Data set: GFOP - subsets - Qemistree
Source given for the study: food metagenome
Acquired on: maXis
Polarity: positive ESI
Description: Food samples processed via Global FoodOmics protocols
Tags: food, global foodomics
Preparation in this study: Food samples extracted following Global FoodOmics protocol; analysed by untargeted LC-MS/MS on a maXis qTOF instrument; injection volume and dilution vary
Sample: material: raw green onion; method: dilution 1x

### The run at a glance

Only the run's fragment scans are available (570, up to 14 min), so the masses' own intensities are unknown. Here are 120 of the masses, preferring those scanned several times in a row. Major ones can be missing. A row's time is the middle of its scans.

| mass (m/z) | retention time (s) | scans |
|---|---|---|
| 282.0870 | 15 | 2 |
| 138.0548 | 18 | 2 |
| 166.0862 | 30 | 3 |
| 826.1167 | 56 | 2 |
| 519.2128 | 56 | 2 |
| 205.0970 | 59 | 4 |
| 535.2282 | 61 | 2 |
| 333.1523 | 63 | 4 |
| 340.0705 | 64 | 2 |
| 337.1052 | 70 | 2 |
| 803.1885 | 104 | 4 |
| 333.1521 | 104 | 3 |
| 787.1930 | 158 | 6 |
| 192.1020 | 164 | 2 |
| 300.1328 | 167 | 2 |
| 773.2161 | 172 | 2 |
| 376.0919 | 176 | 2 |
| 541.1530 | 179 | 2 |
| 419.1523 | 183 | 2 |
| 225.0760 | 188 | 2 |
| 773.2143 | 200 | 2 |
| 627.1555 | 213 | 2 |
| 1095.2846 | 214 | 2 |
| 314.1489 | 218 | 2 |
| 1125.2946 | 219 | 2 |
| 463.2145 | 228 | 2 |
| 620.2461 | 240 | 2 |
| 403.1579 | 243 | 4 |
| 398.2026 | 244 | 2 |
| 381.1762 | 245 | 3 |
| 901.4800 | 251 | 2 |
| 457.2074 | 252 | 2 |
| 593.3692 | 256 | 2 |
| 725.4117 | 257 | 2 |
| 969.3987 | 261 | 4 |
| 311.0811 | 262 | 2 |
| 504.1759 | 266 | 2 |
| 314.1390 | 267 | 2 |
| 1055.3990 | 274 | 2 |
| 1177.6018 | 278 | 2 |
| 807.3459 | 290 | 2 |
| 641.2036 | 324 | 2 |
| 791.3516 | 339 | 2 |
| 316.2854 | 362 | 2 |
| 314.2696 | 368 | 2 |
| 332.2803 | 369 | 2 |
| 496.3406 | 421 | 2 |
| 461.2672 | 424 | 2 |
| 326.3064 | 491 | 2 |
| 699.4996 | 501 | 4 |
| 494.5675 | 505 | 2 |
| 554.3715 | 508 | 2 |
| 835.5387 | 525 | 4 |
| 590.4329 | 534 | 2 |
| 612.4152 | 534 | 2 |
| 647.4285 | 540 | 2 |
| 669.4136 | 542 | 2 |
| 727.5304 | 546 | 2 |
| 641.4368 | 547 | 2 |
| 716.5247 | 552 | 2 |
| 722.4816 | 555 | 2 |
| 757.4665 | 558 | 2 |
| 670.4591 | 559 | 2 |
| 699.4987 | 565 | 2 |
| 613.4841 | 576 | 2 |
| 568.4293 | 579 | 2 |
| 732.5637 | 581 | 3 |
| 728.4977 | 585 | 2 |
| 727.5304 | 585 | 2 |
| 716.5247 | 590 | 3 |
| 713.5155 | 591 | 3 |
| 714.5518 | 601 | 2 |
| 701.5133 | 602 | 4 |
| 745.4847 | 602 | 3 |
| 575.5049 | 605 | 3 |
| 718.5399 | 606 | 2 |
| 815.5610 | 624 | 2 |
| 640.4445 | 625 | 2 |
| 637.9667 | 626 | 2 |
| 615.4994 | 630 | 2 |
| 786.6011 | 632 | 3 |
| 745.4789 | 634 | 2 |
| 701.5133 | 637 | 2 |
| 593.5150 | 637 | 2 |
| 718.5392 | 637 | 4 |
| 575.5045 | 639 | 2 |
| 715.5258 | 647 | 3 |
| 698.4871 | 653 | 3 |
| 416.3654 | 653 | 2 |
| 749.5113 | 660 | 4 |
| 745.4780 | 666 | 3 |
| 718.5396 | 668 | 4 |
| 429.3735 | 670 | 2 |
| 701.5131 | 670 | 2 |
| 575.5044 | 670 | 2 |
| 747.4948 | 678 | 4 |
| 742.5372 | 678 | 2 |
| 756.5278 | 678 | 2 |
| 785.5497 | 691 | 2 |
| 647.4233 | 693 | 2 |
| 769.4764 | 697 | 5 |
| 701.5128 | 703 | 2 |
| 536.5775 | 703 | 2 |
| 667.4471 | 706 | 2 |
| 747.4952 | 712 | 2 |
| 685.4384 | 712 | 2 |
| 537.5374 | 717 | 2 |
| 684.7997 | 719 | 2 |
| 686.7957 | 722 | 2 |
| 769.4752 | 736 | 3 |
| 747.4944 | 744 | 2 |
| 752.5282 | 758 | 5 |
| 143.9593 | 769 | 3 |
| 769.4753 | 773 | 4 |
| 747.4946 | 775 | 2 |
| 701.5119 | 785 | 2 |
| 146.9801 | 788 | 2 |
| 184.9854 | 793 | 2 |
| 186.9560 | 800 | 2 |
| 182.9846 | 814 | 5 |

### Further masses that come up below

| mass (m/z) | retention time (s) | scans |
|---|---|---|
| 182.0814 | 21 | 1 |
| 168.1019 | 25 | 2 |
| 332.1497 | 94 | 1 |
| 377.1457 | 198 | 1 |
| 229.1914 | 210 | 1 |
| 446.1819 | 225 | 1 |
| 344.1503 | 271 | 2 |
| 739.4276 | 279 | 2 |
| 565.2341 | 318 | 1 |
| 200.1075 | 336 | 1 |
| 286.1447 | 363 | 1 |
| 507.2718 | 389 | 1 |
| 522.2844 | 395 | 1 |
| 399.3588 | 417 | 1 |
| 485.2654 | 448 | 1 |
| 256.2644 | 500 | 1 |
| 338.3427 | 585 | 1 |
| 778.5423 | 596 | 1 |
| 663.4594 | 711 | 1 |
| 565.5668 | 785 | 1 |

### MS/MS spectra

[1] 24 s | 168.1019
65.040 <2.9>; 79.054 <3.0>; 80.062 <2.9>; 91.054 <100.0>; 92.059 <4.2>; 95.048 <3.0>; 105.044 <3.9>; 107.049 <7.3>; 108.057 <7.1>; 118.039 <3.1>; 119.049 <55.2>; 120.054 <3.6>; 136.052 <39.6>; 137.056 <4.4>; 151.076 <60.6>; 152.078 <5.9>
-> Level 2: 3-methoxytyramine | C9H13NO2 | [M+H]+ | COc1cc(CCN)ccc1O.
Assigned peaks:
- 65.040 C5H5+ (C4H9NO2 lost)
- 79.054 C6H7+ (C3H7NO2 lost)
- 91.054 C7H7+ benzyl/tropylium
- 95.048 C6H7O+ (C3H7NO lost)
- 107.049 C7H7O+ hydroxybenzyl
- 119.049 C8H7O+
- 136.052 C8H8O2+•
- 151.076 C9H11O2+ (NH3 lost)

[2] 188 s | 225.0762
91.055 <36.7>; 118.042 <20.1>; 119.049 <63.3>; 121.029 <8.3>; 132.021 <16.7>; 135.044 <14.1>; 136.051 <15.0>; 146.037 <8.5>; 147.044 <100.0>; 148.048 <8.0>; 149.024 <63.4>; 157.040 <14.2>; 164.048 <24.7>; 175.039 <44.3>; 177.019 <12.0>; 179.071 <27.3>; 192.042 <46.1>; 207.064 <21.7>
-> Tentative: Sinapic acid (C11H12O5, [M+H]+), c1(C=CC(=O)O)cc(OC)c(O)c(OC)c1, or a close isomer. The spectrum does not separate it from 6,8-dihydroxy-7-methoxy-3-methyl-3,4-dihydroisochromen-1-one (COc1c(O)cc2c(c1O)C(=O)OC(C)C2). Belongs to Cinnamic acids and derivatives.
Assigned peaks:
- 91.055 C7H7+ (C4H6O5 lost)
- 118.042 C8H6O+•
- 119.049 C8H7O+ (C3H6O4 lost)
- 121.029 C7H5O2+ (C4H8O3 lost)
- 135.044 C8H7O2+ (C3H6O3 lost)
- 147.044 C9H7O2+ (C2H6O3 lost)
- 149.024 C8H5O3+ (C3H8O2 lost)
- 164.048 C9H8O3+•
- 175.039 C10H7O3+
- 177.019 C9H5O4+
- 179.071 C10H11O3+ (CH2O2 lost)
- 192.042 C10H8O4+•
- 207.064 C11H11O4+ (H2O lost)

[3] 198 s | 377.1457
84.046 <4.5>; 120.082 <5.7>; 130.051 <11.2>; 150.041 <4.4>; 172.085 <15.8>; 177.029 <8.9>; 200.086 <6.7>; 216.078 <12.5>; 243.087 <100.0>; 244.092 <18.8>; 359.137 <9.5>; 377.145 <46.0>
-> Best structure, with high confidence: Riboflavin, Cc1cc2nc3c(=O)[nH]c(=O)nc-3n(CC(O)C(O)C(O)CO)c2cc1C (C17H20N4O6, [M+H]+). Likely class: Pteridines and derivatives.
Candidates for C17H20N4O6 [M+H]+, with the chance of each:
- Riboflavin, Cc1cc2nc3c(=O)[nH]c(=O)nc-3n(CC(O)C(O)C(O)CO)c2cc1C 0.93
- other 0.07
Assigned peaks:
- 130.051 C5H8NO3+
- 150.041 C4H8NO5+
- 177.029 C8H5N2O3+
- 359.137 C17H19N4O5+ (H2O lost)
- 377.145 precursor

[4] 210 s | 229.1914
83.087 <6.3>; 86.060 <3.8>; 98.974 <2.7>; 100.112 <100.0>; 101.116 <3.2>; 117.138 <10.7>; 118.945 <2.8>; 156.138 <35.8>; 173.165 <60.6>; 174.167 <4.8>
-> Likely N-[6-(propanoylamino)hexyl]propanamide, CCC(=O)NCCCCCCNC(=O)CC (C12H24N2O2, [M+H]+). Likely class: Carboxylic acids and derivatives.
Candidates for C12H24N2O2 [M+H]+, with the chance of each:
- N-[6-(propanoylamino)hexyl]propanamide, CCC(=O)NCCCCCCNC(=O)CC 0.74
- other 0.26
Assigned peaks:
- 100.112 C6H14N+ (C6H11NO2 lost)
- 117.138 C6H17N2+ (C6H8O2 lost)
- 156.138 C9H18NO+ from *CCCCCCNC(=O)CC
- 173.165 C9H21N2O+ from *NCCCCCCNC(=O)CC

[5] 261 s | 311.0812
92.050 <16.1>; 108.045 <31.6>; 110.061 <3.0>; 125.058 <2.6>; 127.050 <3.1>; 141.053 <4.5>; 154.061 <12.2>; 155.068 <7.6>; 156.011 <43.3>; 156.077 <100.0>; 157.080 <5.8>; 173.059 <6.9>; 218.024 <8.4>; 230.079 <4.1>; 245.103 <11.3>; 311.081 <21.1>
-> Likely Sulfadimethoxine, COc1cc(NS(=O)(=O)c2ccc(N)cc2)nc(OC)n1 (C12H14N4O4S, [M+H]+). Likely class: Benzene and substituted derivatives.
Candidates for C12H14N4O4S [M+H]+, with the chance of each:
- Sulfadimethoxine, COc1cc(NS(=O)(=O)c2ccc(N)cc2)nc(OC)n1 0.79
- sulphamoprine, COc1cc(OC)nc(NS(=O)(=O)c2ccc(N)cc2)n1 0.09
- Sulfadoxine, COc1ncnc(NS(=O)(=O)c2ccc(N)cc2)c1OC 0.05
- other 0.07
Assigned peaks:
- 92.050 C6H6N+ from *c1ccc(N)cc1
- 108.045 C6H6NO+
- 154.061 C6H8N3O2+ from *Nc1cc(OC)nc(OC)n1
- 156.011 C6H6NO2S+ from *S(=O)(=O)c1ccc(N)cc1
- 156.077 C6H10N3O2+ from *Nc1cc(OC)nc(OC)n1
- 218.024 C6H8N3O4S+ from *S(=O)(=O)Nc1cc(OC)nc(OC)n1
- 245.103 C12H13N4O2+ (H2O2S lost)
- 311.081 precursor

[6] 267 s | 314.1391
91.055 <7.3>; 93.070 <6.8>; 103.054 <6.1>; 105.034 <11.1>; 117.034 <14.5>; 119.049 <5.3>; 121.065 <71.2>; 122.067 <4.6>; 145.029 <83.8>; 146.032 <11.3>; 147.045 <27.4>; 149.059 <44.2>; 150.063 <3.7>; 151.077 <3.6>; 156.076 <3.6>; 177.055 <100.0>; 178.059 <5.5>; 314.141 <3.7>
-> Putatively feruloyltyramine (C18H19NO4, [M+H]+): COc1cc(C=CC(=O)NCCc2ccc(O)cc2)ccc1O.
Assigned peaks:
- 91.055 C7H7+ benzyl/tropylium
- 93.070 C7H9+
- 103.054 C8H7+
- 117.034 C8H5O+ (C10H15NO3 lost)
- 121.065 C8H9O+ from *CCc1ccc(O)cc1
- 145.029 C9H5O2+ (C9H15NO2 lost)
- 149.059 C9H9O2+ from *C=Cc1ccc(O)c(OC)c1
- 177.055 C10H9O3+ feruloyl acylium
- 314.141 precursor

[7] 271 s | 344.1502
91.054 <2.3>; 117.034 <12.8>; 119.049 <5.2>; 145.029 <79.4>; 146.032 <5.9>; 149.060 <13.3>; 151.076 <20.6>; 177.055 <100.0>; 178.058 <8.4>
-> Level 2: n-feruloyl-3-methoxytyramine | C19H21NO5 | [M+H]+ | COc1cc(C=CC(O)=NCCc2ccc(O)c(OC)c2)ccc1O.
Assigned peaks:
- 117.034 C8H5O+
- 119.049 C8H7O+
- 145.029 C9H5O2+ (C10H17NO3 lost)
- 149.060 C9H9O2+ (C10H13NO3 lost)
- 151.076 C9H11O2+ (C10H11NO3 lost)
- 177.055 C10H9O3+ (C9H13NO2 lost)

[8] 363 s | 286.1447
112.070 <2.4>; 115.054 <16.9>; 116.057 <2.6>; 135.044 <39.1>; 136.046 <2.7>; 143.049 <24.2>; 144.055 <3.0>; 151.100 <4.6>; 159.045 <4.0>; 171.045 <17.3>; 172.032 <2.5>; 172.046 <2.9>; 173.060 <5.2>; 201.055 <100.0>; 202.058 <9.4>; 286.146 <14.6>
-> Putatively Piperine (C17H19NO3, [M+H]+): O=C(C=CC=Cc1ccc2c(c1)OCO2)N1CCCCC1. Belongs to Alkaloids and derivatives.
Assigned peaks:
- 115.054 C9H7+ (C8H13NO3 lost)
- 135.044 C8H7O2+ (C9H13NO lost)
- 143.049 C10H7O+ (C7H13NO2 lost)
- 171.045 C11H7O2+ (C6H13NO lost)
- 173.060 C11H9O2+ from *C=CC=Cc1ccc2c(c1)OCO2
- 201.055 C12H9O3+ from *C(=O)C=CC=Cc1ccc2c(c1)OCO2
- 286.146 precursor

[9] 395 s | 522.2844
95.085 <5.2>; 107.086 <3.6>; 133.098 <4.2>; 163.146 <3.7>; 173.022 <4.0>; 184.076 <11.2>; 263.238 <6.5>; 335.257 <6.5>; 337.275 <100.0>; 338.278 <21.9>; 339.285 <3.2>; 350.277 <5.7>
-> Tentatively the lipid LPS 18:2 (C24H44NO9P, [M+H]+).
Assigned peaks:
- 95.085 C7H11+
- 184.076 C12H10NO+
- 263.238 C18H31O+
- 335.257 C21H35O3+ (C3H10NO6P lost)
- 337.275 C21H37O3+ (C3H8NO6P lost)

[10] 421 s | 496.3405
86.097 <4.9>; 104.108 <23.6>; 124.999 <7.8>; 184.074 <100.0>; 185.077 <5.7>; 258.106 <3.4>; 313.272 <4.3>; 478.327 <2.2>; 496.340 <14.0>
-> LPC 16:0, C24H50NO7P, [M+H]+; lysophosphatidylcholine by its class-specific fragments.
Assigned peaks:
- 86.097 C5H12N+
- 104.108 C5H14NO+
- 184.074 C5H15NO4P+
- 313.272 C19H37O3+ (C5H14NO4P lost)
- 496.340 precursor

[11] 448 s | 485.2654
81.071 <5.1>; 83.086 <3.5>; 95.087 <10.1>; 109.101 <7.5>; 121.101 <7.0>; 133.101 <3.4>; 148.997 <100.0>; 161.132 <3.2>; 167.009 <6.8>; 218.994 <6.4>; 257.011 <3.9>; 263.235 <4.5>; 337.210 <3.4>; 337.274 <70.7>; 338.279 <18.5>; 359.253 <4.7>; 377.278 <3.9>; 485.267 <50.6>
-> Tentatively CCCCCC=CCC=CCCCCCCCC(=O)OCC(O)COP(=O)(O)OCC or a related isomer (C23H43O7P, [M+Na]+). Likely class: Glycerophospholipids.
Candidates for C23H43O7P [M+Na]+, with the chance of each:
- CCCCCC=CCC=CCCCCCCCC(=O)OCC(O)COP(=O)(O)OCC 0.35
- CCCCCC=CCC=CCCCCCCCC(=O)OCC(O)COP(=O)(OC)OC (in silico) 0.07
- other 0.58
Assigned peaks:
- 81.071 C6H9+
- 95.087 C7H11+
- 109.101 C8H13+
- 121.101 C9H13+
- 148.997 C2H7NaO4P+
- 167.009 C2H9NaO5P+
- 263.235 C16H32NaO+
- 337.274 C21H37O3+ (C2H6NaO4P lost)
- 485.267 precursor

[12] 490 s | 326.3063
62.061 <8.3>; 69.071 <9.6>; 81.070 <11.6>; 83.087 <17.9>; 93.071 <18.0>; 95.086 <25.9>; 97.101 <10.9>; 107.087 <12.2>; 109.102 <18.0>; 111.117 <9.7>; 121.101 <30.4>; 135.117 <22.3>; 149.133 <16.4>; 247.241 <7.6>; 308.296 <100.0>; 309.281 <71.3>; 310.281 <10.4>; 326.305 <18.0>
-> Tentatively the lipid NAE 18:1 (C20H39NO2, [M+H]+).
Assigned peaks:
- 62.061 C2H8NO+
- 69.071 C5H9+
- 81.070 C6H9+
- 83.087 C6H11+
- 95.086 C7H11+
- 97.101 C7H13+
- 109.102 C8H13+
- 111.117 C8H15+
- 121.101 C9H13+
- 135.117 C10H15+
- 149.133 C11H17+
- 247.241 C18H31+
- 308.296 C20H38NO+ (H2O lost)
- 309.281 C20H37O2+ (NH3 lost)
- 326.305 precursor

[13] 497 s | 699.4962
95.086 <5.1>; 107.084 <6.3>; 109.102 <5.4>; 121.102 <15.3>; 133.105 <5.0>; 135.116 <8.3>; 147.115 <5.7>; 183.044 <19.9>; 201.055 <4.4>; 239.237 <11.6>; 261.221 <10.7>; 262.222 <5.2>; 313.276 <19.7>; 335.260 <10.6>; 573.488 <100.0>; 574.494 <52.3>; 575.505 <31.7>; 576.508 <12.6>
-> Tentatively CCC=CCC=CCC=CCCCCCCCC(=O)OC(COC(=O)CCCCCCCCCCCCCCC)COP(=O)(O)OCC or a related isomer (C39H71O8P, [M+H]+). Likely class: Glycerophospholipids.
Assigned peaks:
- 95.086 C7H11+
- 121.102 C9H13+
- 135.116 C10H15+
- 183.044 C12H7O2+
- 201.055 C12H9O3+
- 239.237 C16H31O+
- 261.221 C18H29O+
- 313.276 C19H37O3+
- 335.260 C21H35O3+
- 573.488 C37H65O4+ (C2H7O4P lost)
- 574.494 C37H66O4+•
- 575.505 C37H67O4+ (C2H5O4P lost)

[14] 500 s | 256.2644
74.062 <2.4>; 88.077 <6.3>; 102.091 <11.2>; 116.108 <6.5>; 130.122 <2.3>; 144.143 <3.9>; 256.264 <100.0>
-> [M+H]+ of C16H33NO; probably Palmitamide, CCCCCCCCCCCCCCCC(N)=O or a near isomer. Likely class: Fatty Acyls.
Assigned peaks:
- 102.091 C5H12NO+ (C11H22 lost)
- 116.108 C6H14NO+ (C10H20 lost)
- 130.122 C7H16NO+ (C9H18 lost)
- 256.264 precursor

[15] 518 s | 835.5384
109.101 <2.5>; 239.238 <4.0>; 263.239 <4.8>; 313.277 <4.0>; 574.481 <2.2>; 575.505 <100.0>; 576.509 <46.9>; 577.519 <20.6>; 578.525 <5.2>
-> Tentatively the lipid PI 34:2 (C43H79O13P, [M+H]+).
Assigned peaks:
- 263.239 C18H31O+
- 575.505 C37H67O4+
- 577.519 C37H69O4+

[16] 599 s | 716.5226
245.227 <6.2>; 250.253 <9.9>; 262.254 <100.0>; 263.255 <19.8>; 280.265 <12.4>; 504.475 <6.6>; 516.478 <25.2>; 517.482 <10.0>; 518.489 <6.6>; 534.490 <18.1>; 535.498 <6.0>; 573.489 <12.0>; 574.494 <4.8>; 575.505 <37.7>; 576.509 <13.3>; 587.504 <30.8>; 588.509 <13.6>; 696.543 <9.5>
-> [M+H]+ of PE 34:2, C39H74NO8P (rule-based lipid annotation).
Assigned peaks:
- 245.227 C18H29+
- 250.253 C17H32N+
- 262.254 C18H32N+
- 280.265 C18H34NO+
- 504.475 C33H62NO2+
- 516.478 C34H62NO2+
- 534.490 C34H64NO3+ (C5H11O5P lost)
- 573.489 C37H65O4+
- 575.505 C37H67O4+ (C2H8NO4P lost)
- 587.504 C38H67O4+

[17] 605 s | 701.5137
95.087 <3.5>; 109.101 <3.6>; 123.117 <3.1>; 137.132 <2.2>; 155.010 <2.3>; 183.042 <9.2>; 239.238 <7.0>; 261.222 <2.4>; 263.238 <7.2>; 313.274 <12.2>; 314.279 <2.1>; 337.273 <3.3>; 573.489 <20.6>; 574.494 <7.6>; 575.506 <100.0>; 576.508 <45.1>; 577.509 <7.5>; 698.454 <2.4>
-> Tentatively 1-palmitoyl-2-linoleoyl-glycero-3-phosphoethanol, CCCCCC=CCC=CCCCCCCCC(=O)OC(COC(=O)CCCCCCCCCCCCCCC)COP(=O)(O)OCC or a related isomer (C39H73O8P, [M+H]+). Likely class: Glycerophospholipids.
Assigned peaks:
- 183.042 C5H12O5P+
- 239.238 C16H31O+
- 263.238 C18H31O+
- 313.274 C19H37O3+
- 573.489 C37H65O4+
- 575.506 C37H67O4+ (C2H7O4P lost)

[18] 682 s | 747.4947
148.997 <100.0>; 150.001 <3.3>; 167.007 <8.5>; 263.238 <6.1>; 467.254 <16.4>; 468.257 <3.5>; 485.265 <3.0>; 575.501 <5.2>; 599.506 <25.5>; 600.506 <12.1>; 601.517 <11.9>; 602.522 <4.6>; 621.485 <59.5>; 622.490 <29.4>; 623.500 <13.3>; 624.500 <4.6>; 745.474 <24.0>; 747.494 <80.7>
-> Tentatively CCCCCC=CCC=CCCCCCCCC(=O)OCC(COP(=O)(O)OCC)OC(=O)CCCCCCCC=CCC=CCCCCC or a related isomer (C41H73O8P, [M+Na]+). Likely class: Glycerophospholipids.
Assigned peaks:
- 148.997 C2H7NaO4P+
- 167.007 C2H9NaO5P+
- 263.238 C18H31O+
- 599.506 C39H67O4+ (C2H6NaO4P lost)
- 623.500 C39H68NaO4+ (C2H5O4P lost)
- 747.494 precursor

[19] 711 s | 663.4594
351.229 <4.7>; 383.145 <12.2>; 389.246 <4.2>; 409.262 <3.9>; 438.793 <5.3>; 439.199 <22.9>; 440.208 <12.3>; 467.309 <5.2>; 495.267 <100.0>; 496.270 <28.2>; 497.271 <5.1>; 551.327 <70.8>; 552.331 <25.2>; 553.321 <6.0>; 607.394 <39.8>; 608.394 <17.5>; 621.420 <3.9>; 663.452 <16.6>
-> C42H63O4P, seen as [M+H]+. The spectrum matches Tris(2,4-di-tert-butylphenyl)phosphate, CC(C)(C)c1ccc(OP(=O)(Oc2ccc(C(C)(C)C)cc2C(C)(C)C)Oc2ccc(C(C)(C)C)cc2C(C)(C)C)c(C(C)(C)C)c1 (MSI level 2). (Organic acids and derivatives / Organic phosphoric acids and derivatives).
Assigned peaks:
- 495.267 C30H40O4P+ (C12H24 lost)
- 551.327 C34H48O4P+ (C8H16 lost)
- 607.394 C38H56O4P+ (C4H8 lost)
- 663.452 precursor

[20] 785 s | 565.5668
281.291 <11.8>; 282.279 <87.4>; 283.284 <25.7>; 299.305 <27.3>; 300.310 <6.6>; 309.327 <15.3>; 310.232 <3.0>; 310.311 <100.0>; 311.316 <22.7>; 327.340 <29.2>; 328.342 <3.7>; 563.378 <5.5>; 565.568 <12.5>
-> Tentatively N-[2-(hexadecanoylamino)ethyl]octadecanamide, CCCCCCCCCCCCCCCCCC(=O)NCCNC(=O)CCCCCCCCCCCCCCC or a related isomer (C36H72N2O2, [M+H]+).
Assigned peaks:
- 282.279 C18H36NO+
- 299.305 C18H39N2O+
- 309.327 C20H41N2+
- 310.311 C20H40NO+
- 565.568 precursor

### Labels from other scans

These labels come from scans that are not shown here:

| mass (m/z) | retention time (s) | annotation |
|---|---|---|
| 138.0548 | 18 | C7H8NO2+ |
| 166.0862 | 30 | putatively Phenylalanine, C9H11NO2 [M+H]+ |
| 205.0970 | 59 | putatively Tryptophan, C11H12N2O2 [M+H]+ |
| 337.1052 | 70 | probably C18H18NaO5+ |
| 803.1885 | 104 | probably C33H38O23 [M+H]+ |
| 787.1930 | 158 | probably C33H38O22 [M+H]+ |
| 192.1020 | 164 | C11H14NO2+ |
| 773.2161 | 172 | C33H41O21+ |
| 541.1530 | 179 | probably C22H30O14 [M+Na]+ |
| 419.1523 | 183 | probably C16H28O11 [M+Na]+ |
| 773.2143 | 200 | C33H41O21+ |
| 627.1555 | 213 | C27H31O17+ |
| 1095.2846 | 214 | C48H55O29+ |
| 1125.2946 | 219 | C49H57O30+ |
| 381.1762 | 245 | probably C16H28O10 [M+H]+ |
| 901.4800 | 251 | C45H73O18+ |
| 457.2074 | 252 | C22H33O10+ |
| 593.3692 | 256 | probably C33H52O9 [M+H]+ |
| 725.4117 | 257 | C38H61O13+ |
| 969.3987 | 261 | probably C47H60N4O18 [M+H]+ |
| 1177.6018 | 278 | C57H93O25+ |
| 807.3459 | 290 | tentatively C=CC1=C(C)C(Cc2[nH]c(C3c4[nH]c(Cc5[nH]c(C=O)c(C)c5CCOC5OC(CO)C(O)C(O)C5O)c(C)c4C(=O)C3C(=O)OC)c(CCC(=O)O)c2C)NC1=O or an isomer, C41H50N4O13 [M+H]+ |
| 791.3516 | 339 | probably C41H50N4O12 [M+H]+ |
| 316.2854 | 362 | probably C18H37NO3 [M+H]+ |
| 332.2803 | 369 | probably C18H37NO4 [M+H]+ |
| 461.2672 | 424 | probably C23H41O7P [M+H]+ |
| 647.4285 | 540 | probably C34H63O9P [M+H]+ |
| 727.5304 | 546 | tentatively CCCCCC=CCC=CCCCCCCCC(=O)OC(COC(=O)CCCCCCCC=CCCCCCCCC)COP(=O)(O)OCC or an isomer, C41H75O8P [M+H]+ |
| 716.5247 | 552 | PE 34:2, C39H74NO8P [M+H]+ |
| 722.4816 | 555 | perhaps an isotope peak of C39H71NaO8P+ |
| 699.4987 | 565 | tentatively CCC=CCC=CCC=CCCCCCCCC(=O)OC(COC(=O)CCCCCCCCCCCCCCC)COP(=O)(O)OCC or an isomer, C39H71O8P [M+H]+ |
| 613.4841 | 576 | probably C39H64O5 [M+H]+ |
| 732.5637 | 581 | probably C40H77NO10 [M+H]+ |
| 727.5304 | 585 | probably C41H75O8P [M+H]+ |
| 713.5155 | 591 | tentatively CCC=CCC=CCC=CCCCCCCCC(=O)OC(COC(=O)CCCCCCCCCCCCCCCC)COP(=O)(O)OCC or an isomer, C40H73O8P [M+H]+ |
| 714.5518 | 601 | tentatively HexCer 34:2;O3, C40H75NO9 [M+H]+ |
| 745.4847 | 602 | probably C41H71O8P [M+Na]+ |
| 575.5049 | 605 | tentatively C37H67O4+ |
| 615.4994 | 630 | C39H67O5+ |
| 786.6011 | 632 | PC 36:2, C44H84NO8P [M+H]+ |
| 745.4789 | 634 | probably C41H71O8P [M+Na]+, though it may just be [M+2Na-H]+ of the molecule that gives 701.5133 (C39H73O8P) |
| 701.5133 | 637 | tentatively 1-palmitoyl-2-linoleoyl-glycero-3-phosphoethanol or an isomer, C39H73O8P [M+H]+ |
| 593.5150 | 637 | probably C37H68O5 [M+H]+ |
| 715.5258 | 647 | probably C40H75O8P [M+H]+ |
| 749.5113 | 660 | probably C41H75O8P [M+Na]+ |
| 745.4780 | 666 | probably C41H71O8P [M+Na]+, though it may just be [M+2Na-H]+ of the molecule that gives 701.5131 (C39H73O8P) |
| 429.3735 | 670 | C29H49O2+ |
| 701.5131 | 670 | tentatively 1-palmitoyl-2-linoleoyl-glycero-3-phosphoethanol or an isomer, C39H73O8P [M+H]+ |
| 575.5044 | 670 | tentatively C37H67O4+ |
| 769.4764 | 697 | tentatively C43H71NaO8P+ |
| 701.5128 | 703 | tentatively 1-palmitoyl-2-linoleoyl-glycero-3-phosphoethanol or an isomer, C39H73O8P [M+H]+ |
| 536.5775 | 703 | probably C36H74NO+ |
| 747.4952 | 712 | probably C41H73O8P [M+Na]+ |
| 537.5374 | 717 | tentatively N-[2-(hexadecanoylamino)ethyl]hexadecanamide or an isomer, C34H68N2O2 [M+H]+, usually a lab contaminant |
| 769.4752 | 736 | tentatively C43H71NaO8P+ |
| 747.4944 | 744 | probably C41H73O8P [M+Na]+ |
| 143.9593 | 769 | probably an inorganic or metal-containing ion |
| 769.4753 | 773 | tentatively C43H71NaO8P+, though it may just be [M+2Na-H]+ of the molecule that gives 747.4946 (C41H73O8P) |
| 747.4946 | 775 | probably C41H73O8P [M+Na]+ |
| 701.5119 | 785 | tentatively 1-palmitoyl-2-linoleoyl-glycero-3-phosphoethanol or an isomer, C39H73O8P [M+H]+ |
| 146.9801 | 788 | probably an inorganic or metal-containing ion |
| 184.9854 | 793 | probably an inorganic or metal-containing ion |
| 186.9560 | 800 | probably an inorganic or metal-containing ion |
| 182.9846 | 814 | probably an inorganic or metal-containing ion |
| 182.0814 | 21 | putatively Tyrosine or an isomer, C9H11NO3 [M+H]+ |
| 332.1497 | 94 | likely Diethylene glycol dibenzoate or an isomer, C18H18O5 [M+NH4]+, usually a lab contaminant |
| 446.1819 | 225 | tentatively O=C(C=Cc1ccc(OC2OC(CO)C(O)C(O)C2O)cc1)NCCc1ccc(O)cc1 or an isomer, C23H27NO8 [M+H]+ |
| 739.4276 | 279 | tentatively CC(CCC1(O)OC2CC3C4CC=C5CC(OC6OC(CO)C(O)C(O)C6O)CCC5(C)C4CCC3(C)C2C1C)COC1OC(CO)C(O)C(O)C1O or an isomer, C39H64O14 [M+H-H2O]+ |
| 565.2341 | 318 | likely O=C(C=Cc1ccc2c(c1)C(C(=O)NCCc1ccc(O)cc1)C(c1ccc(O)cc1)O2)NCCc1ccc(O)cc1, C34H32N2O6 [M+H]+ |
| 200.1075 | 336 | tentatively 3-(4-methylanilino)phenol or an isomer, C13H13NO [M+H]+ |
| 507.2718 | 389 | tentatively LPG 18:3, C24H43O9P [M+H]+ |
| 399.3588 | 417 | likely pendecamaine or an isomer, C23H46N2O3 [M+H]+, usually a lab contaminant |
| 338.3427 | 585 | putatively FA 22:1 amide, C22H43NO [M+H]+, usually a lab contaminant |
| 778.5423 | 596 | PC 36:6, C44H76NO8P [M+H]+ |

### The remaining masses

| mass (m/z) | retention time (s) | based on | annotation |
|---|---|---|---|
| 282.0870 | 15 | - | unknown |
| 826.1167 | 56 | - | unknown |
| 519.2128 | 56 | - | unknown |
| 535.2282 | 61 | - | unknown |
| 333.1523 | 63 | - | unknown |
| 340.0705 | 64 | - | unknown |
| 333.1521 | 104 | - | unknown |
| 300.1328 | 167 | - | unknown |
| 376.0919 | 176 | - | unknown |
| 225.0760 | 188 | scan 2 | tentatively Sinapic acid or an isomer, C11H12O5 [M+H]+ |
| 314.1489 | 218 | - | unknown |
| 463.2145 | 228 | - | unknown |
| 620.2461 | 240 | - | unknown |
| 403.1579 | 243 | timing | probably [M+Na]+ of the molecule that gives 381.1762 (C16H28O10) |
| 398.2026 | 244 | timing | probably [M+NH4]+ of the molecule that gives 381.1762 (C16H28O10) |
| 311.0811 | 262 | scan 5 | likely Sulfadimethoxine, C12H14N4O4S [M+H]+, often an added standard |
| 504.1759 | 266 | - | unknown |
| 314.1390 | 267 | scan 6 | putatively feruloyltyramine, C18H19NO4 [M+H]+ |
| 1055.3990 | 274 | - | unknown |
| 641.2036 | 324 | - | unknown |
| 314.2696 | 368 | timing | probably [M+H-H2O]+ of the molecule that gives 332.2803 (C18H37NO4) |
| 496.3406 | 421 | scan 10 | LPC 16:0, C24H50NO7P [M+H]+ |
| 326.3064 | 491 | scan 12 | tentatively NAE 18:1, C20H39NO2 [M+H]+ |
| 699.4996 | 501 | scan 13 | tentatively CCC=CCC=CCC=CCCCCCCCC(=O)OC(COC(=O)CCCCCCCCCCCCCCC)COP(=O)(O)OCC or an isomer, C39H71O8P [M+H]+ |
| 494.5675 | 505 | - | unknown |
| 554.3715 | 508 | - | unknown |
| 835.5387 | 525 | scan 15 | tentatively PI 34:2, C43H79O13P [M+H]+ |
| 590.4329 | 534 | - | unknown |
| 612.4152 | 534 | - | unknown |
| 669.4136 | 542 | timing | probably [M+Na]+ of the molecule that gives 647.4285 (C34H63O9P) |
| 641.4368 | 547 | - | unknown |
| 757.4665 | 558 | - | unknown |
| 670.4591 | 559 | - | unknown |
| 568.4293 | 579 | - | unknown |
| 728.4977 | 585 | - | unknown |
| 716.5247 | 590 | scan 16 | PE 34:2, C39H74NO8P [M+H]+ |
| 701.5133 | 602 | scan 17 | tentatively 1-palmitoyl-2-linoleoyl-glycero-3-phosphoethanol or an isomer, C39H73O8P [M+H]+ |
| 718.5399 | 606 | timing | probably [M+NH4]+ of the molecule that gives 701.5133 (C39H73O8P) |
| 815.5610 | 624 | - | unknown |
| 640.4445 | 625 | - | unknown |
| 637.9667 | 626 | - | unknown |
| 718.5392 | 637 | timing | probably [M+NH4]+ of the molecule that gives 701.5133 (C39H73O8P) |
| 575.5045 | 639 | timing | probably [M+H-H2O]+ of the molecule that gives 593.5150 (C37H68O5) |
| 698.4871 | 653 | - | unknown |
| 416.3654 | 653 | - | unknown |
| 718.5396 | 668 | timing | probably [M+NH4]+ of the molecule that gives 701.5131 (C39H73O8P) |
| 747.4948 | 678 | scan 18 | tentatively CCCCCC=CCC=CCCCCCCCC(=O)OCC(COP(=O)(O)OCC)OC(=O)CCCCCCCC=CCC=CCCCCC or an isomer, C41H73O8P [M+Na]+ |
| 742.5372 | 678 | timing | probably [M+NH4]+ of the molecule that gives 747.4948 (C41H73O8P) |
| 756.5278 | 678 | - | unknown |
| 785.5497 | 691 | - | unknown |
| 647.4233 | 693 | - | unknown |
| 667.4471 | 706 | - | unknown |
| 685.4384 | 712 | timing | probably [M+Na]+ of the molecule that gives 663.4594 (putatively Tris(2,4-di-tert-butylphenyl)phosphate), usually a lab contaminant |
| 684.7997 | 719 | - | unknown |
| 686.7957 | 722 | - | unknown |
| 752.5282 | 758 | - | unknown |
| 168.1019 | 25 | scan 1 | putatively 3-methoxytyramine, C9H13NO2 [M+H]+ |
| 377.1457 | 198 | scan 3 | Riboflavin, C17H20N4O6 [M+H]+ |
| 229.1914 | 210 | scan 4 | likely N-[6-(propanoylamino)hexyl]propanamide, C12H24N2O2 [M+H]+ |
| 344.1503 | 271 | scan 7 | putatively n-feruloyl-3-methoxytyramine, C19H21NO5 [M+H]+ |
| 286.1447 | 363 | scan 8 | putatively Piperine, C17H19NO3 [M+H]+ |
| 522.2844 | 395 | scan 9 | tentatively LPS 18:2, C24H44NO9P [M+H]+ |
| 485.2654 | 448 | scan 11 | tentatively CCCCCC=CCC=CCCCCCCCC(=O)OCC(O)COP(=O)(O)OCC or an isomer, C23H43O7P [M+Na]+ |
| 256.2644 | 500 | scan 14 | likely Palmitamide or an isomer, C16H33NO [M+H]+, usually a lab contaminant |
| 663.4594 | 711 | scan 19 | putatively Tris(2,4-di-tert-butylphenyl)phosphate, C42H63O4P [M+H]+, usually a lab contaminant |
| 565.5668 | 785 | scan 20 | tentatively N-[2-(hexadecanoylamino)ethyl]octadecanamide or an isomer, C36H72N2O2 [M+H]+, usually a lab contaminant |

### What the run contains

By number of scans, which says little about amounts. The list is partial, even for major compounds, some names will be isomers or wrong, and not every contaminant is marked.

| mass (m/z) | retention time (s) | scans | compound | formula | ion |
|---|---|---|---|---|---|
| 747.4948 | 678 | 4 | tentatively CCCCCC=CCC=CCCCCCCCC(=O)OCC(COP(=O)(O)OCC)OC(=O)CCCCCCCC=CCC=CCCCCC or an isomer | C41H73O8P | [M+Na]+ |
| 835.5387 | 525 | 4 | tentatively PI 34:2 | C43H79O13P | [M+H]+ |
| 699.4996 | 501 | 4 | tentatively CCC=CCC=CCC=CCCCCCCCC(=O)OC(COC(=O)CCCCCCCCCCCCCCC)COP(=O)(O)OCC or an isomer | C39H71O8P | [M+H]+ |
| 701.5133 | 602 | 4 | tentatively 1-palmitoyl-2-linoleoyl-glycero-3-phosphoethanol or an isomer | C39H73O8P | [M+H]+ |
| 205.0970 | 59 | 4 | putatively Tryptophan | C11H12N2O2 | [M+H]+ |
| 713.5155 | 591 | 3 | tentatively CCC=CCC=CCC=CCCCCCCCC(=O)OC(COC(=O)CCCCCCCCCCCCCCCC)COP(=O)(O)OCC or an isomer | C40H73O8P | [M+H]+ |
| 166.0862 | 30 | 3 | putatively Phenylalanine | C9H11NO2 | [M+H]+ |
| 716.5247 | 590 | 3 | PE 34:2 | C39H74NO8P | [M+H]+ |
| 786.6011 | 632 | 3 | PC 36:2 | C44H84NO8P | [M+H]+ |
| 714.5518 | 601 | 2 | tentatively HexCer 34:2;O3 | C40H75NO9 | [M+H]+ |
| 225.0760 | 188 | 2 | tentatively Sinapic acid or an isomer | C11H12O5 | [M+H]+ |
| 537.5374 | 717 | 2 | tentatively N-[2-(hexadecanoylamino)ethyl]hexadecanamide or an isomer, usually a lab contaminant | C34H68N2O2 | [M+H]+ |
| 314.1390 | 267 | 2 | putatively feruloyltyramine | C18H19NO4 | [M+H]+ |
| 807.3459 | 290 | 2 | tentatively C=CC1=C(C)C(Cc2[nH]c(C3c4[nH]c(Cc5[nH]c(C=O)c(C)c5CCOC5OC(CO)C(O)C(O)C5O)c(C)c4C(=O)C3C(=O)OC)c(CCC(=O)O)c2C)NC1=O or an isomer | C41H50N4O13 | [M+H]+ |
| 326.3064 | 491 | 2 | tentatively NAE 18:1 | C20H39NO2 | [M+H]+ |
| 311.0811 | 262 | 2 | likely Sulfadimethoxine, often an added standard | C12H14N4O4S | [M+H]+ |
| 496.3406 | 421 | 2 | LPC 16:0 | C24H50NO7P | [M+H]+ |
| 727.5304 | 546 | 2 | tentatively CCCCCC=CCC=CCCCCCCCC(=O)OC(COC(=O)CCCCCCCC=CCCCCCCCC)COP(=O)(O)OCC or an isomer | C41H75O8P | [M+H]+ |
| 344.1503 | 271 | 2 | putatively n-feruloyl-3-methoxytyramine | C19H21NO5 | [M+H]+ |
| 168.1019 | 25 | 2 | putatively 3-methoxytyramine | C9H13NO2 | [M+H]+ |
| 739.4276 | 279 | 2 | tentatively CC(CCC1(O)OC2CC3C4CC=C5CC(OC6OC(CO)C(O)C(O)C6O)CCC5(C)C4CCC3(C)C2C1C)COC1OC(CO)C(O)C(O)C1O or an isomer | C39H64O14 | [M+H-H2O]+ |
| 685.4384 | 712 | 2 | putatively Tris(2,4-di-tert-butylphenyl)phosphate, usually a lab contaminant | C42H63O4P | probably [M+Na]+ |
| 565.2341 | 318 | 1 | likely O=C(C=Cc1ccc2c(c1)C(C(=O)NCCc1ccc(O)cc1)C(c1ccc(O)cc1)O2)NCCc1ccc(O)cc1 | C34H32N2O6 | [M+H]+ |
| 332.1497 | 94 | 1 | likely Diethylene glycol dibenzoate or an isomer, usually a lab contaminant | C18H18O5 | [M+NH4]+ |
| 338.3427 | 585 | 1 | putatively FA 22:1 amide, usually a lab contaminant | C22H43NO | [M+H]+ |
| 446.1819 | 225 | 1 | tentatively O=C(C=Cc1ccc(OC2OC(CO)C(O)C(O)C2O)cc1)NCCc1ccc(O)cc1 or an isomer | C23H27NO8 | [M+H]+ |
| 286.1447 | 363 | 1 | putatively Piperine | C17H19NO3 | [M+H]+ |
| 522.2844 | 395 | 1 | tentatively LPS 18:2 | C24H44NO9P | [M+H]+ |
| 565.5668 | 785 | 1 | tentatively N-[2-(hexadecanoylamino)ethyl]octadecanamide or an isomer, usually a lab contaminant | C36H72N2O2 | [M+H]+ |
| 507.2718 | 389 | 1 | tentatively LPG 18:3 | C24H43O9P | [M+H]+ |
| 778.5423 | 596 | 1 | PC 36:6 | C44H76NO8P | [M+H]+ |
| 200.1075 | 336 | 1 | tentatively 3-(4-methylanilino)phenol or an isomer | C13H13NO | [M+H]+ |
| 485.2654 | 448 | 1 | tentatively CCCCCC=CCC=CCCCCCCCC(=O)OCC(O)COP(=O)(O)OCC or an isomer | C23H43O7P | [M+Na]+ |
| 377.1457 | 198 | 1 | Riboflavin | C17H20N4O6 | [M+H]+ |
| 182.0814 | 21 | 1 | putatively Tyrosine or an isomer | C9H11NO3 | [M+H]+ |
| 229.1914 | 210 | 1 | likely N-[6-(propanoylamino)hexyl]propanamide | C12H24N2O2 | [M+H]+ |
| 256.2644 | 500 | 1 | likely Palmitamide or an isomer, usually a lab contaminant | C16H33NO | [M+H]+ |
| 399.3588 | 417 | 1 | likely pendecamaine or an isomer, usually a lab contaminant | C23H46N2O3 | [M+H]+ |